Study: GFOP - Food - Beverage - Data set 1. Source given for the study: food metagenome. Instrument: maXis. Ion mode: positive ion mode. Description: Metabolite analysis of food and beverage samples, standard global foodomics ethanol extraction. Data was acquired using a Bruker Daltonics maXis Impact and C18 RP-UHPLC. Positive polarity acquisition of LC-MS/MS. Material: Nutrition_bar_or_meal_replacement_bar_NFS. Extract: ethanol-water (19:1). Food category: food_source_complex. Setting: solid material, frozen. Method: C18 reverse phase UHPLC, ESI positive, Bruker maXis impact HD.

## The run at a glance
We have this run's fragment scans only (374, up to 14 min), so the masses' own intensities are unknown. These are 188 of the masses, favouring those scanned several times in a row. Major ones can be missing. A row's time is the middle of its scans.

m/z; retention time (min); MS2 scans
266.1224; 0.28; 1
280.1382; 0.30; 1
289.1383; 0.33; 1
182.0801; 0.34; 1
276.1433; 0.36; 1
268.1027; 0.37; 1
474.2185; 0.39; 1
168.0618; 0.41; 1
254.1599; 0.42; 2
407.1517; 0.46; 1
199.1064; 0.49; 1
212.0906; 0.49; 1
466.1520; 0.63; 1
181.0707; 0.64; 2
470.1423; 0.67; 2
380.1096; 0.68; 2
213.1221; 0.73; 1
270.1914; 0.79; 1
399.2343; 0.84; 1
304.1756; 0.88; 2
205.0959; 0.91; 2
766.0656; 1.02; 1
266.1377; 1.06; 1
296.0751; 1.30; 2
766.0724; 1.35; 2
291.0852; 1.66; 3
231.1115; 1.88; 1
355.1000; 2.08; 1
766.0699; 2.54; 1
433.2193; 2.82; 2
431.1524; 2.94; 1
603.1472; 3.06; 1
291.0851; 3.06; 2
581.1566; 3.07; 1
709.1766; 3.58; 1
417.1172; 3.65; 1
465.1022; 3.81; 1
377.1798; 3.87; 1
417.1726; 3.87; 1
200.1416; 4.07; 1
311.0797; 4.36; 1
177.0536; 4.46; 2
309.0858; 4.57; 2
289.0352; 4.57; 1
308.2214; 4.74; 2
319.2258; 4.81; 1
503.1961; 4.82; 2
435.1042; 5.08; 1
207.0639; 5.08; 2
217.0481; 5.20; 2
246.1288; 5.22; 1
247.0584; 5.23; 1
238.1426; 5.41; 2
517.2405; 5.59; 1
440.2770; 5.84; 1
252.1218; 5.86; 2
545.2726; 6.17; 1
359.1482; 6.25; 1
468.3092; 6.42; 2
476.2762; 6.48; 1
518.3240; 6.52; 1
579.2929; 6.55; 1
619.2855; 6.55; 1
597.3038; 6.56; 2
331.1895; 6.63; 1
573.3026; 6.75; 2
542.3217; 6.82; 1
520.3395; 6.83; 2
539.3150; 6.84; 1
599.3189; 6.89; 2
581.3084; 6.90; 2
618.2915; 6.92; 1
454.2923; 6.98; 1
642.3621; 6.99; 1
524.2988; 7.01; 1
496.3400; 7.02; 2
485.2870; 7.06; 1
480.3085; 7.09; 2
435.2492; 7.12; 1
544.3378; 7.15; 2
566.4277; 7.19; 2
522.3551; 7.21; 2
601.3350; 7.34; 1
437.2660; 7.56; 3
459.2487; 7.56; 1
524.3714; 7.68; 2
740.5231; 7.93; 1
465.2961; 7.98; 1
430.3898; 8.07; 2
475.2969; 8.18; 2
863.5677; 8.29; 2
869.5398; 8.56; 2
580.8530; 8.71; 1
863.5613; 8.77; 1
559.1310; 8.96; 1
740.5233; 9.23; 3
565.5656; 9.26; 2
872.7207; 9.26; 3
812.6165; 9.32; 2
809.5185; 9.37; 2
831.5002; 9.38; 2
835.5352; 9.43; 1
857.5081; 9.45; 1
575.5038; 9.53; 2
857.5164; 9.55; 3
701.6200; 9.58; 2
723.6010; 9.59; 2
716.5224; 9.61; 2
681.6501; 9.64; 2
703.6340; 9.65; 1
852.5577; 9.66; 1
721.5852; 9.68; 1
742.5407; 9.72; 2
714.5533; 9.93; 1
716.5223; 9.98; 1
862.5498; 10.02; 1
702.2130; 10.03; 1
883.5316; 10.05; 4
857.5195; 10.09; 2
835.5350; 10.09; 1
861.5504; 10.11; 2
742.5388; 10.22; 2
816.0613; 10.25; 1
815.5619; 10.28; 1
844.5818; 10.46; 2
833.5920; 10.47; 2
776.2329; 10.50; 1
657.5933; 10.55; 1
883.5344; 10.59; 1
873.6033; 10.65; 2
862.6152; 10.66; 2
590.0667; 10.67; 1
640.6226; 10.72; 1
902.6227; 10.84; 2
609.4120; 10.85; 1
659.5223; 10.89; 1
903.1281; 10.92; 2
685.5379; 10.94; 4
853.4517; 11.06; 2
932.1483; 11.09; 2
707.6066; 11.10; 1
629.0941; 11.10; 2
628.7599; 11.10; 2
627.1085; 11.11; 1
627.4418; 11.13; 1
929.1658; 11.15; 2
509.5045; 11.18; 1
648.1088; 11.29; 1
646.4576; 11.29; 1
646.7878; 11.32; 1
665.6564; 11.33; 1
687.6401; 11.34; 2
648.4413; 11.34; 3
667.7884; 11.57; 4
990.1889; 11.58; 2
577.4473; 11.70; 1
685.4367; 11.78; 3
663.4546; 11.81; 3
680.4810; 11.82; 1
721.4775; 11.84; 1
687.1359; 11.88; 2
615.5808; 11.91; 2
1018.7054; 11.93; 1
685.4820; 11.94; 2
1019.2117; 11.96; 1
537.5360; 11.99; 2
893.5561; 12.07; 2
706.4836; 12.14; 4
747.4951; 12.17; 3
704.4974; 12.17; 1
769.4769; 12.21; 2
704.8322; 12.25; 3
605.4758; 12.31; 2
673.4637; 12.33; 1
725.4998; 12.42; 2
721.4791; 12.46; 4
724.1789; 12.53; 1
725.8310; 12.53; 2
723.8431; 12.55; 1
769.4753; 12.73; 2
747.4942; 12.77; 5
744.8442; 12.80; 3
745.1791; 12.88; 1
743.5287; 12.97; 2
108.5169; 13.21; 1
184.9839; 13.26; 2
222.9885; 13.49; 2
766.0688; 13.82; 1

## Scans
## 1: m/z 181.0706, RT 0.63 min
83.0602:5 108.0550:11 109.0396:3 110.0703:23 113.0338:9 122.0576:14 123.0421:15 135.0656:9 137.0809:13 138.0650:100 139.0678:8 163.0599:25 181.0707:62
C7H8N4O2, seen as [M+H]+. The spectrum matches Theobromine, Cn1cnc2c1c(=O)[nH]c(=O)n2C (MSI level 2). Isomers are not excluded.
Assigned peaks:
- 181.0707 C7H9N4O2+ precursor
- 163.0599 C7H7N4O+ (H2O lost)
- 138.0650 C6H8N3O+ (HNCO lost)
- 137.0809 C6H9N4+ (CO2 lost)
- 135.0656 C6H7N4+ (CH2O2 lost)
- 113.0338 C4H5N2O2+ (C3H4N2 lost)
- 110.0703 C5H8N3+ (C2HNO2 lost)
- 108.0550 C5H6N3+ (C2H3NO2 lost)
- 83.0602 C4H7N2+ (C3H2N2O2 lost)

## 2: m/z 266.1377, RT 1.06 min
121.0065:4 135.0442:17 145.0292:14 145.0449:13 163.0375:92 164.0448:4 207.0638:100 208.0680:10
[M]+ of C14H20NO4; best candidate, uncertain: Caffeoylcholine, C[N+](C)(C)CCOC(=O)C=Cc1ccc(O)c(O)c1. Confidence 0.69. Likely class: Cinnamic acids and derivatives.
Assigned peaks:
- 207.0638 C11H11O4+ (C3H9N lost)
- 163.0375 C9H7O3+
- 145.0292 C9H5O2+
- 135.0442 C8H7O2+
Structure candidates for C14H20NO4 [M]+, most likely first:
- 0.69 Caffeoylcholine, C[N+](C)(C)CCOC(=O)C=Cc1ccc(O)c(O)c1
- 0.31 not listed

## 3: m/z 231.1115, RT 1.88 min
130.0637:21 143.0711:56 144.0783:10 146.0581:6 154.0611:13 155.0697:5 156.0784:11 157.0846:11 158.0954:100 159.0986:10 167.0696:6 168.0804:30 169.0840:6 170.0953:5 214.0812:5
C13H14N2O2, seen as [M+H]+. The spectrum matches Tetrahydroharman-3-carboxylic acid, O=C(O)C1Cc2c([nH]c3ccccc23)C(C)N1 (MSI level 2). No standard was run, so an isomer is possible. (Alkaloids and derivatives / Harmala alkaloids).
Assigned peaks:
- 170.0953 C12H12N+ (CH3NO2 lost)
- 168.0804 C12H10N+ (CH5NO2 lost)
- 158.0954 C11H12N+ (C2H3NO2 lost)
- 156.0784 C11H10N+ (C2H5NO2 lost)
- 146.0581 C9H8NO+ (C4H7NO lost)
- 144.0783 C10H10N+ (C3H5NO2 lost)
- 130.0637 C9H8N+ indolylmethyl (quinolinium)

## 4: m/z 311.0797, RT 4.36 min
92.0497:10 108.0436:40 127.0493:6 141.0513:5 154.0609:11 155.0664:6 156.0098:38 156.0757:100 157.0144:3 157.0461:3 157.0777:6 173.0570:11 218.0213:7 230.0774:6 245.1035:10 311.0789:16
[M+H]+ of C12H14N4O4S, probably Sulfadimethoxine, COc1cc(NS(=O)(=O)c2ccc(N)cc2)nc(OC)n1. Confidence 0.79.
Assigned peaks:
- 311.0789 C12H15N4O4S+ precursor
- 245.1035 C12H13N4O2+ (H2O2S lost)
- 218.0213 C6H8N3O4S+ (piece *S(=O)(=O)Nc1cc(OC)nc(OC)n1)
- 156.0757 C6H10N3O2+ (piece *Nc1cc(OC)nc(OC)n1)
- 156.0098 C6H6NO2S+ (piece *S(=O)(=O)c1ccc(N)cc1)
- 154.0609 C6H8N3O2+ (piece *Nc1cc(OC)nc(OC)n1)
- 127.0493 C5H7N2O2+
- 108.0436 C6H6NO+
- 92.0497 C6H6N+ (piece *c1ccc(N)cc1)
Structure candidates for C12H14N4O4S [M+H]+, most likely first:
- 0.79 Sulfadimethoxine, COc1cc(NS(=O)(=O)c2ccc(N)cc2)nc(OC)n1
- 0.09 sulphamoprine, COc1cc(OC)nc(NS(=O)(=O)c2ccc(N)cc2)n1
- 0.05 Sulfadoxine, COc1ncnc(NS(=O)(=O)c2ccc(N)cc2)c1OC
- 0.07 not listed

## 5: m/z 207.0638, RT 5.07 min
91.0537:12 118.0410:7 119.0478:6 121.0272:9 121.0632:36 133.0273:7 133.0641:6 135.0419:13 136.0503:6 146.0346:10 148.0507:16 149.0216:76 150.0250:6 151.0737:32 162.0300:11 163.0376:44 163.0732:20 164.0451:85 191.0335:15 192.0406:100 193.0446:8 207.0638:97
Putatively Citropten (C11H10O4, [M+H]+): COc1cc(OC)c2ccc(=O)oc2c1 Stereochemistry is not determined.
Assigned peaks:
- 207.0638 C11H11O4+ precursor
- 191.0335 C10H7O4+ (CH4 lost)
- 163.0732 C10H11O2+ (CO2 lost)
- 163.0376 C9H7O3+ (C2H4O lost)
- 151.0737 C9H11O2+ (C2O2 lost)
- 149.0216 C8H5O3+ (C3H6O lost)
- 135.0419 C8H7O2+ (C3H4O2 lost)
- 133.0641 C9H9O+ (C2H2O3 lost)
- 133.0273 C8H5O2+ (C3H6O2 lost)
- 121.0632 C8H9O+ (C3H2O3 lost)
- 121.0272 C7H5O2+ (C4H6O2 lost)
- 119.0478 C8H7O+ (C3H4O3 lost)

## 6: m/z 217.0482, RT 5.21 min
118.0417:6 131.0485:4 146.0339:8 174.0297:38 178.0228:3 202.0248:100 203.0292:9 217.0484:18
C12H8O4, seen as [M+H]+. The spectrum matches Bergapten, c12cc3oc(=O)ccc3c(OC)c1cco2 (MSI level 2). The spectrum does not separate it from methoxsalen (COc1c2occc2cc2ccc(=O)oc12). Belongs to Phenylpropanoids and polyketides / Coumarins and derivatives.
Assigned peaks:
- 217.0484 C12H9O4+ precursor
- 131.0485 C9H7O+ (C3H2O3 lost)

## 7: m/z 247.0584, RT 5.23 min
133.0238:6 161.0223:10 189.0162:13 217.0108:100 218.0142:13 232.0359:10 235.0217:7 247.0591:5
Isopimpinellin, C13H10O5, [M+H]+, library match (level 2). SMILES COc1c2ccoc2c(OC)c2oc(=O)ccc12.
Assigned peaks:
- 247.0591 C13H11O5+ precursor
- 161.0223 C9H5O3+ (C4H6O2 lost)

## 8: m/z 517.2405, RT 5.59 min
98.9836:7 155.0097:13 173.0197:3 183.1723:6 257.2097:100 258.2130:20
Tentatively the lipid LPI 12:0 (C21H41O12P, [M+H]+). Confidence 0.67.
Assigned peaks:
- 257.2097 C15H29O3+
- 183.1723 C12H23O+
- 155.0097 C3H8O5P+
- 98.9836 H4O4P+

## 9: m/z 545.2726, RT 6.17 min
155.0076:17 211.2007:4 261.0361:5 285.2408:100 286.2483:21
Likely the lipid LPI 14:0 (C23H45O12P, [M+H]+). Confidence 0.78.
Assigned peaks:
- 285.2408 C17H33O3+
- 155.0076 C3H8O5P+

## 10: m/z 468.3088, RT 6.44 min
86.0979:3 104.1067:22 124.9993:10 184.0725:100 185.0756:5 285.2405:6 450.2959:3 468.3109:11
Fragments are those of a lysophosphatidylcholine. Mass fits LPC 14:0, C22H46NO7P, as [M+H]+.
Assigned peaks:
- 468.3109 C22H47NO7P+ precursor
- 285.2405 C17H33O3+
- 124.9993 C2H6O4P+
- 104.1067 C5H14NO+

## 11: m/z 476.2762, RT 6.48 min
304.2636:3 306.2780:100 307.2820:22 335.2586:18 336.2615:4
Likely the lipid LPE 18:3 (C23H42NO7P, [M+H]+). Confidence 0.85.
Assigned peaks:
- 335.2586 C21H35O3+
- 306.2780 C20H36NO+

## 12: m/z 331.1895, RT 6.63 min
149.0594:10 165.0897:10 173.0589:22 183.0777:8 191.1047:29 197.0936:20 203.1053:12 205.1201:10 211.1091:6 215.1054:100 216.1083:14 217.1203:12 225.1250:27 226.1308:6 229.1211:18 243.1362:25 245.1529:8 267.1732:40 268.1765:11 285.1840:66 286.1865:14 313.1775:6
carnosol, C20H26O4, [M+H]+, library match (level 2). SMILES CC(C)c1cc2c(c(O)c1O)C13CCCC(C)(C)C1CC2OC3=O. Compound class: Prenol lipids.
Assigned peaks:
- 313.1775 C20H25O3+ (H2O lost)
- 285.1840 C19H25O2+ (CH2O2 lost)
- 267.1732 C19H23O+ (CH2O2 + H2O lost)
- 245.1529 C16H21O2+ (C4H6O2 lost)
- 243.1362 C16H19O2+ (C4H8O2 lost)
- 229.1211 C15H17O2+
- 225.1250 C16H17O+
- 217.1203 C14H17O2+
- 215.1054 C14H15O2+
- 211.1091 C15H15O+
- 205.1201 C13H17O2+
- 203.1053 C13H15O2+
- 197.0936 C14H13O+
- 191.1047 C12H15O2+
- 183.0777 C13H11O+
- 173.0589 C11H9O2+
- 165.0897 C10H13O2+
- 149.0594 C9H9O2+

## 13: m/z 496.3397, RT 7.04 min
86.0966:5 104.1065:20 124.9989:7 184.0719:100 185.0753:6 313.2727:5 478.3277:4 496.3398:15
Level 3: LPC 16:0 | C24H50NO7P | [M+H]+.
Assigned peaks:
- 496.3398 C24H51NO7P+ precursor
- 478.3277 C24H49NO6P+ (H2O lost)
- 313.2727 C19H37O3+
- 184.0719 C5H15NO4P+
- 124.9989 C2H6O4P+
- 104.1065 C5H14NO+
- 86.0966 C5H12N+

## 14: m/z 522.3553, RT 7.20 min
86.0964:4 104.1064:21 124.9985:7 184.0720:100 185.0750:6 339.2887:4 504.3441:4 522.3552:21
[M+H]+ of LPC 18:1, C26H52NO7P (rule-based lipid annotation). Double-bond position and branching are not determined.
Assigned peaks:
- 522.3552 C26H53NO7P+ precursor
- 504.3441 C26H51NO6P+ (H2O lost)
- 339.2887 C21H39O3+
- 184.0720 C5H15NO4P+
- 124.9985 C2H6O4P+
- 104.1064 C5H14NO+

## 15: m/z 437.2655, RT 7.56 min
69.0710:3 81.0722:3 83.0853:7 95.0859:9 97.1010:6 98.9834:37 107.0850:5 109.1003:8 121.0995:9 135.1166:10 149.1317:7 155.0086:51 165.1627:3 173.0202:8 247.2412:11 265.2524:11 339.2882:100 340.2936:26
LPA 18:1, C21H41O7P, [M+H]+ (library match). Double-bond position and branching are not determined.
Assigned peaks:
- 339.2882 C21H39O3+ (H3PO4 lost)
- 265.2524 C18H33O+
- 247.2412 C18H31+
- 155.0086 C3H8O5P+
- 149.1317 C11H17+
- 135.1166 C10H15+
- 121.0995 C9H13+
- 109.1003 C8H13+
- 107.0850 C8H11+
- 98.9834 H4O4P+
- 97.1010 C7H13+
- 95.0859 C7H11+
- 83.0853 C6H11+

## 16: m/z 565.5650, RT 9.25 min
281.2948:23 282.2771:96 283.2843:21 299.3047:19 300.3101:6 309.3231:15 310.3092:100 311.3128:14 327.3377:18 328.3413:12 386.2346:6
Tentatively N-[2-(hexadecanoylamino)ethyl]octadecanamide, CCCCCCCCCCCCCCCCCC(=O)NCCNC(=O)CCCCCCCCCCCCCCC or a related isomer (C36H72N2O2, [M+H]+). Confidence 0.52. Likely class: Fatty Acyls.
Assigned peaks:
- 327.3377 C20H43N2O+
- 310.3092 C20H40NO+
- 309.3231 C20H41N2+
- 299.3047 C18H39N2O+
- 282.2771 C18H36NO+
- 281.2948 C18H37N2+
Structure candidates for C36H72N2O2 [M+H]+, most likely first:
- 0.43 N-[2-(hexadecanoylamino)ethyl]octadecanamide, CCCCCCCCCCCCCCCCCC(=O)NCCNC(=O)CCCCCCCCCCCCCCC
- 0.57 not listed

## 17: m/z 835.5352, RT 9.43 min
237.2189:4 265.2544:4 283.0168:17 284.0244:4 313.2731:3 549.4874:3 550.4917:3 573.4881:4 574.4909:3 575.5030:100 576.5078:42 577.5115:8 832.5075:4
Tentatively the lipid PI 34:2 (C43H79O13P, [M+H]+). Confidence 0.61.
Assigned peaks:
- 575.5030 C37H67O4+

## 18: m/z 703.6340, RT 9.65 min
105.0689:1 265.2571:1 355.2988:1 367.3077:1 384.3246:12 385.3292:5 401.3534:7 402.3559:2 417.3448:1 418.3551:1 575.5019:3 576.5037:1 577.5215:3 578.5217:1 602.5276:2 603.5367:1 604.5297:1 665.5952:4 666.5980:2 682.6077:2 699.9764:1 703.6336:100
Tentatively CCCCCCCCC=CCCCCCCCC(=O)OCC(CN1CCN(C)CC1)OC(=O)CCCCCCCC=CCCCCCCCC or a related isomer (C44H82N2O4, [M+H]+). A better scan would help confirm this. Confidence 0.62.
Assigned peaks:
- 703.6336 C44H83N2O4+ precursor
- 604.5297 C38H70NO4+ (C6H13N lost)
- 575.5019 C37H67O4+
- 417.3448 C26H45N2O2+
- 401.3534 C26H45N2O+
- 384.3246 C26H42NO+
- 367.3077 C25H39N2+
- 355.2988 C25H39O+
- 105.0689 C8H9+

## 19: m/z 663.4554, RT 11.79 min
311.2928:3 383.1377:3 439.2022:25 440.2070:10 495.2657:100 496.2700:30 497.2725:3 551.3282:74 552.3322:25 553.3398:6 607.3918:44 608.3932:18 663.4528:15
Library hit: Tris(2,4-di-tert-butylphenyl)phosphate; C42H63O4P; [M+H]+; CC(C)(C)c1ccc(OP(=O)(Oc2ccc(C(C)(C)C)cc2C(C)(C)C)Oc2ccc(C(C)(C)C)cc2C(C)(C)C)c(C(C)(C)C)c1.
Assigned peaks:
- 663.4528 C42H64O4P+ precursor
- 607.3918 C38H56O4P+ (C4H8 lost)
- 553.3398 C34H50O4P+
- 551.3282 C34H48O4P+
- 495.2657 C30H40O4P+
- 439.2022 C26H32O4P+
- 383.1377 C22H24O4P+

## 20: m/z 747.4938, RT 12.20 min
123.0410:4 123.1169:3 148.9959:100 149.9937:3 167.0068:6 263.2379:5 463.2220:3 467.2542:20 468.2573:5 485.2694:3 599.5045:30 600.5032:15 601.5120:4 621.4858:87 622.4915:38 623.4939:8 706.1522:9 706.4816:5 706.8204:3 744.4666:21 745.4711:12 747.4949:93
Tentatively CCCCCC=CCC=CCCCCCCCC(=O)OCC(COP(=O)(O)OCC)OC(=O)CCCCCCCC=CCC=CCCCCC or a related isomer (C41H73O8P, [M+Na]+). Confidence 0.52. Likely class: Glycerophospholipids.
Assigned peaks:
- 747.4949 C41H73NaO8P+ precursor
- 599.5045 C39H67O4+
- 263.2379 C18H31O+
- 167.0068 C2H9NaO5P+
- 148.9959 C2H7NaO4P+

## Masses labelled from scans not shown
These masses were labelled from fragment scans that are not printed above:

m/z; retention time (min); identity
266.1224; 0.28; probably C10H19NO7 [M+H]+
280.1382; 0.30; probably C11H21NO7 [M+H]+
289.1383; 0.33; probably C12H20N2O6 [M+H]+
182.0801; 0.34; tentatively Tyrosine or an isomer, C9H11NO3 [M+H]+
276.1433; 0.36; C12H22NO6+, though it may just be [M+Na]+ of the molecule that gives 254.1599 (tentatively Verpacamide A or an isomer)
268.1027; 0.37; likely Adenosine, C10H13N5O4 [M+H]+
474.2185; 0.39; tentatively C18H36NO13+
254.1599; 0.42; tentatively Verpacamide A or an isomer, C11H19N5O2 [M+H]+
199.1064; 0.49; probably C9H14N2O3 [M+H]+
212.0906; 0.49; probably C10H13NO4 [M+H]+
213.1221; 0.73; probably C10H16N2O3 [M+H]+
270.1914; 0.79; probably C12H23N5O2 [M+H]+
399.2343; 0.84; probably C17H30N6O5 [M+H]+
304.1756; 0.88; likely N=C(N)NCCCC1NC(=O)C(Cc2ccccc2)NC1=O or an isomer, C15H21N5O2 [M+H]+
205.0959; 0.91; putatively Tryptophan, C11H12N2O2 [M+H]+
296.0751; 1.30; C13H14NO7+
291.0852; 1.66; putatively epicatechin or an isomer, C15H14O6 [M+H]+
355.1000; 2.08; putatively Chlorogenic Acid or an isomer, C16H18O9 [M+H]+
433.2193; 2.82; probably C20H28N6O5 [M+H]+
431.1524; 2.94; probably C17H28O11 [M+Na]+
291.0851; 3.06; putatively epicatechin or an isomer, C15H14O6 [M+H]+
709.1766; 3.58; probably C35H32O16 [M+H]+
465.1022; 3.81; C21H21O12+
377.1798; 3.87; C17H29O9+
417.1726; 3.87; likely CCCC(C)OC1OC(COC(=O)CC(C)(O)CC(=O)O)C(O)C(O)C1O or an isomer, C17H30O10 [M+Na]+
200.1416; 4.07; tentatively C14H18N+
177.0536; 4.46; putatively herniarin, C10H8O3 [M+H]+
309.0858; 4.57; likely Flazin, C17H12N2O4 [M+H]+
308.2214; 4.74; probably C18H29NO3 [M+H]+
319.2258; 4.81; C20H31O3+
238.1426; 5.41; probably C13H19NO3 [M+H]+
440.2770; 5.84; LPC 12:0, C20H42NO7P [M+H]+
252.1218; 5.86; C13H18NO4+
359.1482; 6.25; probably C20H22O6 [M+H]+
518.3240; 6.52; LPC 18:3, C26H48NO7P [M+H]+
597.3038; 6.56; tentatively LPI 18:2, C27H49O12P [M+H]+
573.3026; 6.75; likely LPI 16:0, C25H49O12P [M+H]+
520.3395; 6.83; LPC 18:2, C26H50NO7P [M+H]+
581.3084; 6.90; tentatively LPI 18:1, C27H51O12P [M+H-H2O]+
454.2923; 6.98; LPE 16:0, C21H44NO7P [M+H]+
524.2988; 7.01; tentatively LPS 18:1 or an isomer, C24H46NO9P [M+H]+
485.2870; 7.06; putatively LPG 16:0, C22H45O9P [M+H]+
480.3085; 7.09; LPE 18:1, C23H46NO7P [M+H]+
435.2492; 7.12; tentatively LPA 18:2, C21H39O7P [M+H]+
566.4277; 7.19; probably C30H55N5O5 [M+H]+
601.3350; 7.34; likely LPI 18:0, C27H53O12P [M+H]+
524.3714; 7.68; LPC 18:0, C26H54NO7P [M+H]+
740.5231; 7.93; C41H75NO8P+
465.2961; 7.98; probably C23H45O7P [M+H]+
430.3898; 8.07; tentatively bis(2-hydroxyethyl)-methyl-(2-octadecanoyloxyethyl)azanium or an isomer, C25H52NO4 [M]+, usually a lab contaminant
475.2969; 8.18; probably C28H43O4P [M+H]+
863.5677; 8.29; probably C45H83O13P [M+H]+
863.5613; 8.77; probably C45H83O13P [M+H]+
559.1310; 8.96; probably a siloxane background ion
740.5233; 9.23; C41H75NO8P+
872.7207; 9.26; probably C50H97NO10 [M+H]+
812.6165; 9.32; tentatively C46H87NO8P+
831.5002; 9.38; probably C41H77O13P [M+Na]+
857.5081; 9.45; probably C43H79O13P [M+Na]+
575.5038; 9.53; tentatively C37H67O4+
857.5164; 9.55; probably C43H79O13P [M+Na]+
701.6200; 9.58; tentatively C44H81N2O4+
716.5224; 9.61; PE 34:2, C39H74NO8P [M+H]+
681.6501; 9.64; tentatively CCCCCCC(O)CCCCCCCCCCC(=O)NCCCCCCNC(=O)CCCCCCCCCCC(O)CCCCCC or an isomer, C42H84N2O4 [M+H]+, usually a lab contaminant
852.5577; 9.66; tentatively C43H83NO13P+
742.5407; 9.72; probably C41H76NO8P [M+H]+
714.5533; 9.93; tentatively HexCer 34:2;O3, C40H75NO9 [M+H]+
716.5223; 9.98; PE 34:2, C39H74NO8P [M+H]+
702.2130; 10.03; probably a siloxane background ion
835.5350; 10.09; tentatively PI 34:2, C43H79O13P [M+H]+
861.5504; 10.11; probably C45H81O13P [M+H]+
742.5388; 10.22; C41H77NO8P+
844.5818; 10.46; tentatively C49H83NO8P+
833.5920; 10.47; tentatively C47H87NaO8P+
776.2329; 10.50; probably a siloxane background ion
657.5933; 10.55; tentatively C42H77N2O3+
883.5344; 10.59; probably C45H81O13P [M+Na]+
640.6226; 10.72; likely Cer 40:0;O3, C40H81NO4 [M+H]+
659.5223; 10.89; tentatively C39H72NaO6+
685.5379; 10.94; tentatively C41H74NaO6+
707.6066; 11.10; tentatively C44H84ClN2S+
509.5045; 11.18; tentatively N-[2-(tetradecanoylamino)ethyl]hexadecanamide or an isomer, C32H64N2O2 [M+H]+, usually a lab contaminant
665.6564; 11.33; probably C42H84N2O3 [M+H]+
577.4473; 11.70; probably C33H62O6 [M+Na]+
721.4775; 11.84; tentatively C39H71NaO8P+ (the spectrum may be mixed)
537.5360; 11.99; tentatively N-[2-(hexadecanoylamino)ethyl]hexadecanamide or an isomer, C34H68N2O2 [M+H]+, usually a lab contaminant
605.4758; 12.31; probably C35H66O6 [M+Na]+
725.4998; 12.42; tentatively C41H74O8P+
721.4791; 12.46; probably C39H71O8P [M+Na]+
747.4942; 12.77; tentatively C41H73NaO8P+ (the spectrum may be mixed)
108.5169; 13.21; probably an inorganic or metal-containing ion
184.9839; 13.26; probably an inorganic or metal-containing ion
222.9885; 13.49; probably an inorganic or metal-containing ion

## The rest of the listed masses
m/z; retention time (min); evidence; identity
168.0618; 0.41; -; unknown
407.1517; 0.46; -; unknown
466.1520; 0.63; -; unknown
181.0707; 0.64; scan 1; putatively Theobromine, C7H8N4O2 [M+H]+
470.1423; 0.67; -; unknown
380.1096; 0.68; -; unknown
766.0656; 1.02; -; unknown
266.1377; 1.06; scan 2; tentatively Caffeoylcholine, C14H20NO4 [M]+
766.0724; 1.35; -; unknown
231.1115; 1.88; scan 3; putatively Tetrahydroharman-3-carboxylic acid, C13H14N2O2 [M+H]+
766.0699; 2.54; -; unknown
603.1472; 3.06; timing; probably [2M+Na]+ of the molecule that gives 291.0851 (putatively epicatechin or an isomer)
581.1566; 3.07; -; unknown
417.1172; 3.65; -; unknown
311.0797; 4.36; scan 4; likely Sulfadimethoxine, C12H14N4O4S [M+H]+, often an added standard
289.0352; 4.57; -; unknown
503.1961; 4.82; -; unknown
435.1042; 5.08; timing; probably [2M+Na]+ of the molecule that gives 207.0639 (putatively Citropten)
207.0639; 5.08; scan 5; putatively Citropten, C11H10O4 [M+H]+
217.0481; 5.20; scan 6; putatively Bergapten or an isomer, C12H8O4 [M+H]+
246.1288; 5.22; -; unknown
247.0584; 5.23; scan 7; putatively Isopimpinellin, C13H10O5 [M+H]+
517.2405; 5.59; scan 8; tentatively LPI 12:0, C21H41O12P [M+H]+, often an added standard
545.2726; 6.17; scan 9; likely LPI 14:0, C23H45O12P [M+H]+
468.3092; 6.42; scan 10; LPC 14:0, C22H46NO7P [M+H]+
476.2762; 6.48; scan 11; likely LPE 18:3, C23H42NO7P [M+H]+
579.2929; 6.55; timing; probably [M+H-H2O]+ of the molecule that gives 597.3038 (tentatively LPI 18:2)
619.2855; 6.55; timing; probably [M+Na]+ of the molecule that gives 597.3038 (tentatively LPI 18:2)
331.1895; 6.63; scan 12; putatively carnosol, C20H26O4 [M+H]+
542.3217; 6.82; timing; probably [M+Na]+ of the molecule that gives 520.3395 (LPC 18:2)
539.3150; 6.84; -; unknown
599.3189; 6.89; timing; probably [M+H]+ of the molecule that gives 581.3084 (tentatively LPI 18:1)
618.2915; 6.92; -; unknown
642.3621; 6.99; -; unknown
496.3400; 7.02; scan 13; LPC 16:0, C24H50NO7P [M+H]+
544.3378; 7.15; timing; probably [M+Na]+ of the molecule that gives 522.3551 (LPC 18:1)
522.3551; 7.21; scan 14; LPC 18:1, C26H52NO7P [M+H]+
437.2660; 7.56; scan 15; putatively LPA 18:1, C21H41O7P [M+H]+
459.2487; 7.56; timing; probably [M+Na]+ of the molecule that gives 437.2660 (putatively LPA 18:1)
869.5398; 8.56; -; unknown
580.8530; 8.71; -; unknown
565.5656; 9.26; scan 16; tentatively N-[2-(hexadecanoylamino)ethyl]octadecanamide or an isomer, C36H72N2O2 [M+H]+, usually a lab contaminant
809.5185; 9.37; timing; probably [M+H]+ of the molecule that gives 831.5002 (C41H77O13P)
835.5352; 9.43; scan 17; tentatively PI 34:2, C43H79O13P [M+H]+
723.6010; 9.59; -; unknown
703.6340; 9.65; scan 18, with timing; tentatively CCCCCCCCC=CCCCCCCCC(=O)OCC(CN1CCN(C)CC1)OC(=O)CCCCCCCC=CCCCCCCCC or an isomer, C44H82N2O4 [M+H]+, though it may just be [M+Na]+ of the molecule that gives 681.6501 (C42H84N2O4), usually a lab contaminant
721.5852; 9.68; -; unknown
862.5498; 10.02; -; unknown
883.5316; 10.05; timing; probably [M+Na]+ of the molecule that gives 861.5504 (C45H81O13P)
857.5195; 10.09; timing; probably [M+Na]+ of the molecule that gives 835.5350 (tentatively PI 34:2)
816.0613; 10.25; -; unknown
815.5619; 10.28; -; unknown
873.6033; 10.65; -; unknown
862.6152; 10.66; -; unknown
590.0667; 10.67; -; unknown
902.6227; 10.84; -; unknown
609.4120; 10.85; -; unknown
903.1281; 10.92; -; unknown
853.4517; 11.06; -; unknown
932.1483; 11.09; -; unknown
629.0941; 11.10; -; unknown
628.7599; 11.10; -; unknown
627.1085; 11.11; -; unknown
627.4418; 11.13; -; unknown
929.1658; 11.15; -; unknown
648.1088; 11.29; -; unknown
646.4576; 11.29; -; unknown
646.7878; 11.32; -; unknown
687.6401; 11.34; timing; probably [M+Na]+ of the molecule that gives 665.6564 (C42H84N2O3)
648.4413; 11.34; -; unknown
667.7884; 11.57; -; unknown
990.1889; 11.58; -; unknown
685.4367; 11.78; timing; probably [M+Na]+ of the molecule that gives 663.4546 (putatively Tris(2,4-di-tert-butylphenyl)phosphate), usually a lab contaminant
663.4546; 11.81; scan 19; putatively Tris(2,4-di-tert-butylphenyl)phosphate, C42H63O4P [M+H]+, usually a lab contaminant
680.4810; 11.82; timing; probably [M+NH4]+ of the molecule that gives 663.4546 (putatively Tris(2,4-di-tert-butylphenyl)phosphate), usually a lab contaminant
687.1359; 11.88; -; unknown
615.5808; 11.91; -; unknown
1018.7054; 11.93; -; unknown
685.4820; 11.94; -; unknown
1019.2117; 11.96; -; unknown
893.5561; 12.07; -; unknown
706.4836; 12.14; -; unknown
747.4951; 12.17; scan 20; tentatively CCCCCC=CCC=CCCCCCCCC(=O)OCC(COP(=O)(O)OCC)OC(=O)CCCCCCCC=CCC=CCCCCC or an isomer, C41H73O8P [M+Na]+
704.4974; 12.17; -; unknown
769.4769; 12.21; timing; probably [M+2Na-H]+ of the molecule that gives 747.4951 (C41H73O8P)
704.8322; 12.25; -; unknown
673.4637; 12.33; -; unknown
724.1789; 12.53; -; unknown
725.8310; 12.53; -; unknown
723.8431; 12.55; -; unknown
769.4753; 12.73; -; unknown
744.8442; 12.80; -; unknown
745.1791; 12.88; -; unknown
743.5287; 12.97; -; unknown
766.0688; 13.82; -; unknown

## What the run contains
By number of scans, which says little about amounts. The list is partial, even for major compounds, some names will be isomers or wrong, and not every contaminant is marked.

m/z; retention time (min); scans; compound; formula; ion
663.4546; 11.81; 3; putatively Tris(2,4-di-tert-butylphenyl)phosphate, usually a lab contaminant; C42H63O4P; [M+H]+
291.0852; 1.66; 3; putatively epicatechin or an isomer; C15H14O6; [M+H]+
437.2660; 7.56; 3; putatively LPA 18:1; C21H41O7P; [M+H]+
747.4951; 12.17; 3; tentatively CCCCCC=CCC=CCCCCCCCC(=O)OCC(COP(=O)(O)OCC)OC(=O)CCCCCCCC=CCC=CCCCCC or an isomer; C41H73O8P; [M+Na]+
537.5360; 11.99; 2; tentatively N-[2-(hexadecanoylamino)ethyl]hexadecanamide or an isomer, usually a lab contaminant; C34H68N2O2; [M+H]+
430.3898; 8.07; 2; tentatively bis(2-hydroxyethyl)-methyl-(2-octadecanoyloxyethyl)azanium or an isomer, usually a lab contaminant; C25H52NO4; [M]+
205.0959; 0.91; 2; putatively Tryptophan; C11H12N2O2; [M+H]+
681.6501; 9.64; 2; tentatively CCCCCCC(O)CCCCCCCCCCC(=O)NCCCCCCNC(=O)CCCCCCCCCCC(O)CCCCCC or an isomer, usually a lab contaminant; C42H84N2O4; [M+H]+
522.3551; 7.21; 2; LPC 18:1; C26H52NO7P; [M+H]+
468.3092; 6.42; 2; LPC 14:0; C22H46NO7P; [M+H]+
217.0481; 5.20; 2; putatively Bergapten or an isomer; C12H8O4; [M+H]+
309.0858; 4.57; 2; likely Flazin; C17H12N2O4; [M+H]+
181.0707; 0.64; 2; putatively Theobromine; C7H8N4O2; [M+H]+
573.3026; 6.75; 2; likely LPI 16:0; C25H49O12P; [M+H]+
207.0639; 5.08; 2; putatively Citropten; C11H10O4; [M+H]+
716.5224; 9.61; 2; PE 34:2; C39H74NO8P; [M+H]+
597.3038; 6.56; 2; tentatively LPI 18:2; C27H49O12P; [M+H]+
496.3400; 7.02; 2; LPC 16:0; C24H50NO7P; [M+H]+
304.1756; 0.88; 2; likely N=C(N)NCCCC1NC(=O)C(Cc2ccccc2)NC1=O or an isomer; C15H21N5O2; [M+H]+
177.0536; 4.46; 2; putatively herniarin; C10H8O3; [M+H]+
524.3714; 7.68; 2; LPC 18:0; C26H54NO7P; [M+H]+
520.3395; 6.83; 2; LPC 18:2; C26H50NO7P; [M+H]+
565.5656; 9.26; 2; tentatively N-[2-(hexadecanoylamino)ethyl]octadecanamide or an isomer, usually a lab contaminant; C36H72N2O2; [M+H]+
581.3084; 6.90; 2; tentatively LPI 18:1; C27H51O12P; [M+H-H2O]+
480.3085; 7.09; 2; LPE 18:1; C23H46NO7P; [M+H]+
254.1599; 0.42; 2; tentatively Verpacamide A or an isomer; C11H19N5O2; [M+H]+
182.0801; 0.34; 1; tentatively Tyrosine or an isomer; C9H11NO3; [M+H]+
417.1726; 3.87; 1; likely CCCC(C)OC1OC(COC(=O)CC(C)(O)CC(=O)O)C(O)C(O)C1O or an isomer; C17H30O10; [M+Na]+
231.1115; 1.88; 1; putatively Tetrahydroharman-3-carboxylic acid; C13H14N2O2; [M+H]+
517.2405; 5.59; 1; tentatively LPI 12:0, often an added standard; C21H41O12P; [M+H]+
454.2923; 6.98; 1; LPE 16:0; C21H44NO7P; [M+H]+
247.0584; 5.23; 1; putatively Isopimpinellin; C13H10O5; [M+H]+
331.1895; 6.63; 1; putatively carnosol; C20H26O4; [M+H]+
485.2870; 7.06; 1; putatively LPG 16:0; C22H45O9P; [M+H]+
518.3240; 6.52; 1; LPC 18:3; C26H48NO7P; [M+H]+
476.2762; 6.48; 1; likely LPE 18:3; C23H42NO7P; [M+H]+
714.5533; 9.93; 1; tentatively HexCer 34:2;O3; C40H75NO9; [M+H]+
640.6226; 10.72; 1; likely Cer 40:0;O3; C40H81NO4; [M+H]+
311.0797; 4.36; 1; likely Sulfadimethoxine, often an added standard; C12H14N4O4S; [M+H]+
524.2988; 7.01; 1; tentatively LPS 18:1 or an isomer; C24H46NO9P; [M+H]+
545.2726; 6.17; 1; likely LPI 14:0; C23H45O12P; [M+H]+
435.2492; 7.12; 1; tentatively LPA 18:2; C21H39O7P; [M+H]+
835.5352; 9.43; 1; tentatively PI 34:2; C43H79O13P; [M+H]+
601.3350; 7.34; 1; likely LPI 18:0; C27H53O12P; [M+H]+
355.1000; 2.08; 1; putatively Chlorogenic Acid or an isomer; C16H18O9; [M+H]+
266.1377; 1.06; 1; tentatively Caffeoylcholine; C14H20NO4; [M]+
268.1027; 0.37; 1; likely Adenosine; C10H13N5O4; [M+H]+
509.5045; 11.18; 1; tentatively N-[2-(tetradecanoylamino)ethyl]hexadecanamide or an isomer, usually a lab contaminant; C32H64N2O2; [M+H]+
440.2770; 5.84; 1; LPC 12:0; C20H42NO7P; [M+H]+